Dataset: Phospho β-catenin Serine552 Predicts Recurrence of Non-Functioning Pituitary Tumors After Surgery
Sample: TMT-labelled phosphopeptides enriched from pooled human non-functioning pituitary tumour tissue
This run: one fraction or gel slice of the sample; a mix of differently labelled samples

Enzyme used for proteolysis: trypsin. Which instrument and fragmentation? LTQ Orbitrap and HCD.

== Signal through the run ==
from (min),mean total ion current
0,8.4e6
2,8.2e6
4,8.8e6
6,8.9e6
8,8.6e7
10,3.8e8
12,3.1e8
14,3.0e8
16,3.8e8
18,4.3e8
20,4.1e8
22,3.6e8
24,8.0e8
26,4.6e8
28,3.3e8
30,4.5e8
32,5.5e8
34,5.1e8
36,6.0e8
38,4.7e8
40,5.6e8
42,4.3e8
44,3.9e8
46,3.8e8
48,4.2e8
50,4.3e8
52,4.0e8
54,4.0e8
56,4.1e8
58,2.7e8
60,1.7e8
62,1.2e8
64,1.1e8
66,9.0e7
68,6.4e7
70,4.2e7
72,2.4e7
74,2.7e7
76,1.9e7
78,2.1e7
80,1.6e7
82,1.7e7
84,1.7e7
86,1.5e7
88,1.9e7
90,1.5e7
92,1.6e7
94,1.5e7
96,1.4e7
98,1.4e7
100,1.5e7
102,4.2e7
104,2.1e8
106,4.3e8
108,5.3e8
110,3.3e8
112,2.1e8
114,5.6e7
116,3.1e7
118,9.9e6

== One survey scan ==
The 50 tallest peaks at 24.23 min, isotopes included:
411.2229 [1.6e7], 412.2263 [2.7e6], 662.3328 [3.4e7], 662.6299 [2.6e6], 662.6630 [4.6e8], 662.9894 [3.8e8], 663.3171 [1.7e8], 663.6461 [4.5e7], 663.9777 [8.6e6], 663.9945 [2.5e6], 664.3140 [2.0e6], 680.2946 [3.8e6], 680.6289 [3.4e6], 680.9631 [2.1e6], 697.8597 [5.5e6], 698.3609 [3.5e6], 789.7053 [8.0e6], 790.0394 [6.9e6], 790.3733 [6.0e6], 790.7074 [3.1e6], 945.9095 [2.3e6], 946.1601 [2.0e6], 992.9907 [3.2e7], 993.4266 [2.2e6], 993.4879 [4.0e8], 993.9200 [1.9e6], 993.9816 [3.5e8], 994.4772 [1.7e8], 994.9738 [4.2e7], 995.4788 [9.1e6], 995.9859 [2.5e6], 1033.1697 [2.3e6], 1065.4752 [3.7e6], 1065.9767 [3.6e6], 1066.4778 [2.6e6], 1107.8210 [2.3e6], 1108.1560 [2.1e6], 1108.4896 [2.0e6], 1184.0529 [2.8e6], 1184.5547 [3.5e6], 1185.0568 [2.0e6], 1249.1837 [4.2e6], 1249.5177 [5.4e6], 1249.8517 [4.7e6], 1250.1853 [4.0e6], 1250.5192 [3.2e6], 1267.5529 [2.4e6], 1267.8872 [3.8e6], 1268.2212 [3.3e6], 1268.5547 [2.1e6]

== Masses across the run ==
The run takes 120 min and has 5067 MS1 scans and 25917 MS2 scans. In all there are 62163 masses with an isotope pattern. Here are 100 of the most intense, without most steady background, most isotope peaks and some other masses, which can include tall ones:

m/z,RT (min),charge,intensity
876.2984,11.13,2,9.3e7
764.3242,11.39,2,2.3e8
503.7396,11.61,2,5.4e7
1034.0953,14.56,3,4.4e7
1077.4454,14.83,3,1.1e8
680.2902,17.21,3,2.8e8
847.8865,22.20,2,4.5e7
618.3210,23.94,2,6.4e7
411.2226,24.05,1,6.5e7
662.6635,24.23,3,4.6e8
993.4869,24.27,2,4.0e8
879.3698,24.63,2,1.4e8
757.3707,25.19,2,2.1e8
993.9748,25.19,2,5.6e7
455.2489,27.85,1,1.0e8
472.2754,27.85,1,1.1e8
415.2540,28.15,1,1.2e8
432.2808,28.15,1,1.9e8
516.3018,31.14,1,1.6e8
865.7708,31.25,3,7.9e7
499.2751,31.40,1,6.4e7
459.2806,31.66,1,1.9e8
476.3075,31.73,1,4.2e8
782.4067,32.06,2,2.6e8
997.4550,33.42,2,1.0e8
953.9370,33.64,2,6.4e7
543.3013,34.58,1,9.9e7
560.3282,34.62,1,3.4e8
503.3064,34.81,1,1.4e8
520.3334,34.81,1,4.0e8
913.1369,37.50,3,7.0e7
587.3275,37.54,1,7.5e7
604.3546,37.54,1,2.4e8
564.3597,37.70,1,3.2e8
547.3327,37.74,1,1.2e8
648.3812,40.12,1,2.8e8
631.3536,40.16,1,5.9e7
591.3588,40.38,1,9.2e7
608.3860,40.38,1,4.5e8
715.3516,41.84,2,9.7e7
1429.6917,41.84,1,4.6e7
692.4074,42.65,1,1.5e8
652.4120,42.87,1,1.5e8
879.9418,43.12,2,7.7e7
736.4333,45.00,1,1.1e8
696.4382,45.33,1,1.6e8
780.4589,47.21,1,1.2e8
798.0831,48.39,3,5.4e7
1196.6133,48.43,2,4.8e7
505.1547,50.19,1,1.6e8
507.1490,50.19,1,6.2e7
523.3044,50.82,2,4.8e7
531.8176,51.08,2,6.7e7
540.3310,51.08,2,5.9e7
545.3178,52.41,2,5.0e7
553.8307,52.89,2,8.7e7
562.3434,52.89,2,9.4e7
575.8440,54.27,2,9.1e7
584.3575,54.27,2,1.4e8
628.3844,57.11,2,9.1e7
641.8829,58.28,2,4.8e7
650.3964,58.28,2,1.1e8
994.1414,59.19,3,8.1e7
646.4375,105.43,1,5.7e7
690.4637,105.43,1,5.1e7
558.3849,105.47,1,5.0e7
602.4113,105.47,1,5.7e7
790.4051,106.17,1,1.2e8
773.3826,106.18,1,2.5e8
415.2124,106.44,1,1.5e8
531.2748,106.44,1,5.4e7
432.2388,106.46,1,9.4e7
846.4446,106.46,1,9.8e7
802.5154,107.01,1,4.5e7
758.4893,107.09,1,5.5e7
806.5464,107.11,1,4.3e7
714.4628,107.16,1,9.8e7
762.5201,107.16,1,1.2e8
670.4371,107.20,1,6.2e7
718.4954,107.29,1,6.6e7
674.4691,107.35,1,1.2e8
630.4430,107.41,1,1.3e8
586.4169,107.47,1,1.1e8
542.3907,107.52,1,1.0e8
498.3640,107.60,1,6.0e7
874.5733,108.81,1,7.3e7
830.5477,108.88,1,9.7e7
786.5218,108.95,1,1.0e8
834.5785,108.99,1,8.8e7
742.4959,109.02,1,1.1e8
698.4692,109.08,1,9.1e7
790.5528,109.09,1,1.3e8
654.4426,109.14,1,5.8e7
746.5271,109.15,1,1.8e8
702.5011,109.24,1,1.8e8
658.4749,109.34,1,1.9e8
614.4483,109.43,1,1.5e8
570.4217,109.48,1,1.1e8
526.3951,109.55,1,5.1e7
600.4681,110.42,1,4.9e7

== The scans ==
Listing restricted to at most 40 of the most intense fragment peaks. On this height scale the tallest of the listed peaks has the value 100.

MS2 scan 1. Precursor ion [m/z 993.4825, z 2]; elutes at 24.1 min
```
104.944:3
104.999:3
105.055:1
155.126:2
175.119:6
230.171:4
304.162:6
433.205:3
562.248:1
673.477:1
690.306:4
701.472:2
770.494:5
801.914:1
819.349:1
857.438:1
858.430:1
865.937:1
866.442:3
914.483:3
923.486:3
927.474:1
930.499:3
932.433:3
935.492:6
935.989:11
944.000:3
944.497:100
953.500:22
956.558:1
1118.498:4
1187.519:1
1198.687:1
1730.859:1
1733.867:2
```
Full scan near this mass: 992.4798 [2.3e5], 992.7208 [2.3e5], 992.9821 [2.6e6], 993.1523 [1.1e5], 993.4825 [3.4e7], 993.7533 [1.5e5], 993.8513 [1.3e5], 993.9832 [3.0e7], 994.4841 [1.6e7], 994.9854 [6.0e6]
Match: [TMT6plex]-GGK[TMT6plex]S[Phospho]GELEQEEER, confident
From: Chromogranin-A (CHGA, P10645)
Assigned peaks:
* 175.12 = y1
* 230.17 = tag ion
* 304.16 = y2
* 433.21 = y3
* 562.25 = y4
* 673.48 = a3
* 690.31 = y5
* 701.47 = b3
* 770.49 = b4-H3PO4
* 819.35 = y6
* 857.44 = b12-H3PO4++
* 932.43 = y7
* 944.50 = precursor-H3PO4++
* 956.56 = b6-H3PO4
* 1118.50 = y9
* 1187.52 = y10-H3PO4
* 1198.69 = b8-H3PO4

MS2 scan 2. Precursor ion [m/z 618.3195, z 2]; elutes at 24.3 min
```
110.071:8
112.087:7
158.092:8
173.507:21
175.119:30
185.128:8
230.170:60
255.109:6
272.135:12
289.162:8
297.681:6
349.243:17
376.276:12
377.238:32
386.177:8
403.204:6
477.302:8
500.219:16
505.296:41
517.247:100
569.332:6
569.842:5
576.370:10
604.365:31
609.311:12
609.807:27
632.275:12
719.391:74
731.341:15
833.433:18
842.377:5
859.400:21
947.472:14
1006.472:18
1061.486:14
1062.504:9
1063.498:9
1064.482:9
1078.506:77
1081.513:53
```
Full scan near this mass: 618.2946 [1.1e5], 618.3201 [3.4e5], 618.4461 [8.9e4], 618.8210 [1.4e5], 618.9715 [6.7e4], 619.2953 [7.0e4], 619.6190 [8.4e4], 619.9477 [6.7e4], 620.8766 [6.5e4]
Match: [TMT6plex]-FQVDNNNR, confident
From: Alpha-2-macroglobulin (A2M, P01023)
Assigned peaks:
* 112.09 = immonium R-NH3
* 158.09 = y1-NH3
* 175.12 = y1
* 230.17 = tag ion
* 272.14 = y2-NH3
* 289.16 = y2
* 349.24 = a1
* 377.24 = b1
* 386.18 = y3-NH3
* 403.20 = y3
* 477.30 = a2
* 500.22 = y4-NH3
* 505.30 = b2
* 517.25 = y4
* 576.37 = a3
* 604.37 = b3
* 609.31 = precursor-H2O++
* 609.81 = precursor-NH3++
* 632.28 = y5
* 719.39 = b4
* 731.34 = y6
* 833.43 = b5
* 842.38 = y7-NH3
* 859.40 = y7
* 947.47 = b6

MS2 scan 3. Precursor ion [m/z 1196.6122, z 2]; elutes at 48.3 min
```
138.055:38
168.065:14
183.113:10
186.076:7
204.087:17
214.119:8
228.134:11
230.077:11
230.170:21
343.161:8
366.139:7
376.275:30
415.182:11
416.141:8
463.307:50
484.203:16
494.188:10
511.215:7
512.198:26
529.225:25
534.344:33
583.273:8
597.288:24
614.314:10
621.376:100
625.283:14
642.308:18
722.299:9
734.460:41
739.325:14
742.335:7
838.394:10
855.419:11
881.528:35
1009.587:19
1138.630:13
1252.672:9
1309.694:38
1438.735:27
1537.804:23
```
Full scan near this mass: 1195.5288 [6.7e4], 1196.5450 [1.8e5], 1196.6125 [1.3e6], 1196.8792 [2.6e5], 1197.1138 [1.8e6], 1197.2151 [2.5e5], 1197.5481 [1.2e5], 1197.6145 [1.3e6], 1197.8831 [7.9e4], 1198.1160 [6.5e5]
Match: LGEDNINVVEGNEQFISASK[TMT6plex], confident
From: Serine protease 1 (PRSS1, P00760, Bos taurus), a common contaminant
Assigned peaks:
* 214.12 = int NV
* 228.13 = int NI
* 230.08 = int DN
* 230.17 = tag ion
* 343.16 = int DNI
* 376.28 = y1
* 415.18 = b4
* 416.14 = int GEDN
* 463.31 = y2
* 511.22 = b5-H2O
* 512.20 = b5-NH3
* 529.23 = b5
* 534.34 = y3
* 614.31 = a6
* 621.38 = y4
* 625.28 = b6-NH3
* 642.31 = b6
* 734.46 = y5
* 739.33 = b7-NH3
* 838.39 = b8-NH3
* 855.42 = b8
* 881.53 = y6
* 1009.59 = y7
* 1138.63 = y8
* 1252.67 = y9
* 1309.69 = y10
* 1438.74 = y11
* 1537.80 = y12

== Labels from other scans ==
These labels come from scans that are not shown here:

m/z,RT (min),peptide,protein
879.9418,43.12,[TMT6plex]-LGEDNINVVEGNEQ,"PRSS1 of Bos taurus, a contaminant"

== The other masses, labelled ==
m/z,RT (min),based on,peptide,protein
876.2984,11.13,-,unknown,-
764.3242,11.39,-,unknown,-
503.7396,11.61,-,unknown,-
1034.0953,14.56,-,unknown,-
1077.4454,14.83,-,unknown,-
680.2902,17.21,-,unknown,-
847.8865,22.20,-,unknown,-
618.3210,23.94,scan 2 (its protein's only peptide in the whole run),[TMT6plex]-FQVDNNNR,A2M (rests on one peptide)
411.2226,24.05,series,"likely an ethoxylated polymer, in a series 44.026 Da apart in neutral mass",-
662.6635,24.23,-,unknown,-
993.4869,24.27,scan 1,[TMT6plex]-GGK[TMT6plex]S[Phospho]GELEQEEER,CHGA
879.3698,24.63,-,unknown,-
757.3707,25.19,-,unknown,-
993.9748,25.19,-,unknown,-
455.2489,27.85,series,"likely an ethoxylated polymer, in a series 44.026 Da apart in neutral mass",-
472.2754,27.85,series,"likely an ethoxylated polymer, in a series 44.026 Da apart in neutral mass",-
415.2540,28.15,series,"likely an ethoxylated polymer, in a series 44.026 Da apart in neutral mass",-
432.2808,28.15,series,"likely an ethoxylated polymer, in a series 44.026 Da apart in neutral mass",-
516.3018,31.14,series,"likely an ethoxylated polymer, in a series 44.026 Da apart in neutral mass",-
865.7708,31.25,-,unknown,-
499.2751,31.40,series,"likely an ethoxylated polymer, in a series 44.026 Da apart in neutral mass",-
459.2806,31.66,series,"likely an ethoxylated polymer, in a series 44.026 Da apart in neutral mass",-
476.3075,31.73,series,"likely an ethoxylated polymer, in a series 44.026 Da apart in neutral mass",-
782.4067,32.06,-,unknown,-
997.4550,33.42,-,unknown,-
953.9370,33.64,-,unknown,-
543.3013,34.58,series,"likely an ethoxylated polymer, in a series 44.026 Da apart in neutral mass",-
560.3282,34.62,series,"likely an ethoxylated polymer, in a series 44.026 Da apart in neutral mass",-
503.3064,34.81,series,"likely an ethoxylated polymer, in a series 44.026 Da apart in neutral mass",-
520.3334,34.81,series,"likely an ethoxylated polymer, in a series 44.026 Da apart in neutral mass",-
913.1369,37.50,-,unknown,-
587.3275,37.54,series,"likely an ethoxylated polymer, in a series 44.026 Da apart in neutral mass",-
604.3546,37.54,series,"likely an ethoxylated polymer, in a series 44.026 Da apart in neutral mass",-
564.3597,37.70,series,"likely an ethoxylated polymer, in a series 44.026 Da apart in neutral mass",-
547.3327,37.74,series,"likely an ethoxylated polymer, in a series 44.026 Da apart in neutral mass",-
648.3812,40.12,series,"likely an ethoxylated polymer, in a series 44.026 Da apart in neutral mass",-
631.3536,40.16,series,"likely an ethoxylated polymer, in a series 44.026 Da apart in neutral mass",-
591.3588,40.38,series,"likely an ethoxylated polymer, in a series 44.026 Da apart in neutral mass",-
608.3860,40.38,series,"likely an ethoxylated polymer, in a series 44.026 Da apart in neutral mass",-
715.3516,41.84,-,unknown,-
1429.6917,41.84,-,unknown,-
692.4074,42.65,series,"likely an ethoxylated polymer, in a series 44.026 Da apart in neutral mass",-
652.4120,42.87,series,"likely an ethoxylated polymer, in a series 44.026 Da apart in neutral mass",-
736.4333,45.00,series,"likely an ethoxylated polymer, in a series 44.026 Da apart in neutral mass",-
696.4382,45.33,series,"likely an ethoxylated polymer, in a series 44.026 Da apart in neutral mass",-
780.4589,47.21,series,"likely an ethoxylated polymer, in a series 44.026 Da apart in neutral mass",-
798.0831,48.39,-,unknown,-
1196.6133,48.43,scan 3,LGEDNINVVEGNEQFISASK[TMT6plex],"PRSS1 of Bos taurus, a contaminant"
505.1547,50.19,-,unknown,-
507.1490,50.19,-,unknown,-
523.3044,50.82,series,"likely an ethoxylated polymer, in a series 44.026 Da apart in neutral mass",-
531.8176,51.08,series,"likely an ethoxylated polymer, in a series 44.026 Da apart in neutral mass",-
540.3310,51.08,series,"likely an ethoxylated polymer, in a series 44.026 Da apart in neutral mass",-
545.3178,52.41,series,"likely an ethoxylated polymer, in a series 44.026 Da apart in neutral mass",-
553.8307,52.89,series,"likely an ethoxylated polymer, in a series 44.026 Da apart in neutral mass",-
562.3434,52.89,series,"likely an ethoxylated polymer, in a series 44.026 Da apart in neutral mass",-
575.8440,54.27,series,"likely an ethoxylated polymer, in a series 44.026 Da apart in neutral mass",-
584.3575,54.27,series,"likely an ethoxylated polymer, in a series 44.026 Da apart in neutral mass",-
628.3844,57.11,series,"likely an ethoxylated polymer, in a series 44.026 Da apart in neutral mass",-
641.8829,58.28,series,"likely an ethoxylated polymer, in a series 44.026 Da apart in neutral mass",-
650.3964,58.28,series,"likely an ethoxylated polymer, in a series 44.026 Da apart in neutral mass",-
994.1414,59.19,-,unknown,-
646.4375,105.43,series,"likely an ethoxylated polymer, in a series 44.026 Da apart in neutral mass",-
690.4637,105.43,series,"likely an ethoxylated polymer, in a series 44.026 Da apart in neutral mass",-
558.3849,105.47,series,"likely an ethoxylated polymer, in a series 44.026 Da apart in neutral mass",-
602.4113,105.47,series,"likely an ethoxylated polymer, in a series 44.026 Da apart in neutral mass",-
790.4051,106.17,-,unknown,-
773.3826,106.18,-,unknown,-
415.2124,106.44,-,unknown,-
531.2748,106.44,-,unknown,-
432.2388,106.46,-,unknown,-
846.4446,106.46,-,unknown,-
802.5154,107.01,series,"likely an ethoxylated polymer, in a series 44.026 Da apart in neutral mass",-
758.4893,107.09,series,"likely an ethoxylated polymer, in a series 44.026 Da apart in neutral mass",-
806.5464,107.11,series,"likely an ethoxylated polymer, in a series 44.026 Da apart in neutral mass",-
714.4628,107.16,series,"likely an ethoxylated polymer, in a series 44.026 Da apart in neutral mass",-
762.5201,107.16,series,"likely an ethoxylated polymer, in a series 44.026 Da apart in neutral mass",-
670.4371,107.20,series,"likely an ethoxylated polymer, in a series 44.026 Da apart in neutral mass",-
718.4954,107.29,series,"likely an ethoxylated polymer, in a series 44.026 Da apart in neutral mass",-
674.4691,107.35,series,"likely an ethoxylated polymer, in a series 44.026 Da apart in neutral mass",-
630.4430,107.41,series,"likely an ethoxylated polymer, in a series 44.026 Da apart in neutral mass",-
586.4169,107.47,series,"likely an ethoxylated polymer, in a series 44.026 Da apart in neutral mass",-
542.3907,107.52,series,"likely an ethoxylated polymer, in a series 44.026 Da apart in neutral mass",-
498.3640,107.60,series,"likely an ethoxylated polymer, in a series 44.026 Da apart in neutral mass",-
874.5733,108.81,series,"likely an ethoxylated polymer, in a series 44.026 Da apart in neutral mass",-
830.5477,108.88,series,"likely an ethoxylated polymer, in a series 44.026 Da apart in neutral mass",-
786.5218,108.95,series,"likely an ethoxylated polymer, in a series 44.026 Da apart in neutral mass",-
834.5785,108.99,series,"likely an ethoxylated polymer, in a series 44.026 Da apart in neutral mass",-
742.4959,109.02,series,"likely an ethoxylated polymer, in a series 44.026 Da apart in neutral mass",-
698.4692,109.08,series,"likely an ethoxylated polymer, in a series 44.026 Da apart in neutral mass",-
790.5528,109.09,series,"likely an ethoxylated polymer, in a series 44.026 Da apart in neutral mass",-
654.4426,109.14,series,"likely an ethoxylated polymer, in a series 44.026 Da apart in neutral mass",-
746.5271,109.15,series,"likely an ethoxylated polymer, in a series 44.026 Da apart in neutral mass",-
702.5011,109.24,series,"likely an ethoxylated polymer, in a series 44.026 Da apart in neutral mass",-
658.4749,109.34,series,"likely an ethoxylated polymer, in a series 44.026 Da apart in neutral mass",-
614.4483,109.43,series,"likely an ethoxylated polymer, in a series 44.026 Da apart in neutral mass",-
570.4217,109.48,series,"likely an ethoxylated polymer, in a series 44.026 Da apart in neutral mass",-
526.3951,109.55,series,"likely an ethoxylated polymer, in a series 44.026 Da apart in neutral mass",-
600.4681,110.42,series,"likely an ethoxylated polymer, in a series 44.026 Da apart in neutral mass",-

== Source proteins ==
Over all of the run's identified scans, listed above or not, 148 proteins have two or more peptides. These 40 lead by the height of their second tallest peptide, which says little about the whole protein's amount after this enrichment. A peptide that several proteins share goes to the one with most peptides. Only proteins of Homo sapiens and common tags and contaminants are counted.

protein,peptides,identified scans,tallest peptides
"Serine protease 1 (PRSS1, P00760, Bos taurus), a common contaminant",7,26,7.7e7 4.8e7 1.4e6
"Serine/arginine-rich splicing factor 1 (SRSF1, Q07955)",4,6,2.5e7 1.2e7 0
"Clathrin heavy chain 1 (CLTC, Q00610)",3,5,2.9e7 8.8e6 3.3e5
"Chromogranin-A (CHGA, P10645)",16,35,4.0e8 8.7e6 3.9e6
"Albumin (ALB, P02768)",15,24,1.2e7 8.2e6 7.5e6
"Serine/arginine repetitive matrix protein 1 (SRRM1, Q8IYB3)",11,29,2.4e7 6.6e6 3.6e6
"TP53-binding protein 1 (TP53BP1, Q12888)",9,15,2.3e7 5.4e6 2.3e6
"Stathmin (STMN1, P16949) (or a close relative)",3,3,5.5e6 4.5e6 1.6e6
"Heterogeneous nuclear ribonucleoprotein U-like protein 2 (HNRNPUL2, Q1KMD3)",3,4,7.1e6 4.4e6 0
"Secretogranin-3 (SCG3, Q8WXD2)",2,4,3.2e7 4.3e6
"Heterogeneous nuclear ribonucleoproteins C1/C2 (HNRNPC, P07910)",6,19,5.9e6 3.6e6 2.2e6
"Heat shock protein HSP 90-beta (HSP90AB1, P08238)",3,6,1.1e7 3.5e6 2.1e6
"Transcriptional activator protein Pur-alpha (PURA, Q00577)",6,12,1.4e7 2.7e6 2.6e6
"Large ribosomal subunit protein P2 (RPLP2, P05387) (or a close relative)",5,14,1.2e7 2.6e6 2.1e6
"Isoform 2 of Zinc finger Ran-binding domain-containing protein 2 (ZRANB2, O95218-2)",2,4,9.9e6 2.6e6
"Structural maintenance of chromosomes protein 3 (SMC3, Q9UQE7)",2,3,4.4e6 2.6e6
"ProSAAS (PCSK1N, Q9UHG2)",3,4,3.6e6 2.4e6 4.1e5
"Collagen alpha-1(I) chain (COL1A1, P02452)",3,4,3.9e6 2.4e6 1.4e6
"Tubulin beta-4B chain (TUBB4B, P68371) (or a close relative)",2,3,3.1e6 2.4e6
"Heat shock protein HSP 90-alpha (HSP90AA1, P07900)",3,7,4.6e6 2.2e6 1.6e6
"Y-box-binding protein 1 (YBX1, P67809)",3,7,6.1e6 2.0e6 4.3e5
"Zinc finger CCCH domain-containing protein 18 (ZC3H18, Q86VM9)",5,8,3.7e6 1.9e6 4.3e5
"Hemoglobin subunit beta (HBB, P68871)",4,7,1.3e7 1.9e6 1.6e6
"Ceruloplasmin (CP, P00450)",4,4,4.1e6 1.9e6 6.2e5
"Haptoglobin (HP, P00738)",2,3,2.0e6 1.9e6
"Microtubule-associated protein 1B (MAP1B, P46821)",8,11,1.9e6 1.8e6 1.0e6
"Matrix-remodeling-associated protein 7 (MXRA7, P84157)",3,3,2.2e6 1.8e6 8.5e5
"Secretogranin-1 (CHGB, P05060)",17,22,9.8e6 1.7e6 1.1e6
"Secretogranin-2 (SCG2, P13521)",5,8,1.8e6 1.7e6 5.5e5
"Calnexin (CANX, P27824)",2,3,2.5e6 1.6e6
"Bcl-2-associated transcription factor 1 (BCLAF1, Q9NYF8)",5,7,3.8e6 1.5e6 4.8e5
"Cyclin-dependent kinase 11B (CDK11B, P21127) (or a close relative)",2,4,1.9e6 1.5e6
"Lupus La protein (SSB, P05455)",2,2,6.6e6 1.5e6
"Dedicator of cytokinesis protein 7 (DOCK7, Q96N67)",5,8,3.1e6 1.4e6 6.1e5
"Fibrinogen beta chain (FGB, P02675)",3,25,1.5e7 1.3e6 2.9e5
"Serine/arginine repetitive matrix protein 2 (SRRM2, Q9UQ35)",18,23,2.5e6 1.3e6 6.2e5
"Immunoglobulin kappa constant (IGKC, P01834) (or a close relative)",4,13,8.0e6 1.3e6 8.9e5
"Heat shock 70 kDa protein 4 (HSPA4, P34932)",4,13,4.3e6 1.3e6 6.5e5
"Unconventional myosin-VI (MYO6, Q9UM54)",2,4,1.2e7 1.3e6
"cAMP-dependent protein kinase type II-beta regulatory subunit (PRKAR2B, P31323)",2,7,1.1e7 1.2e6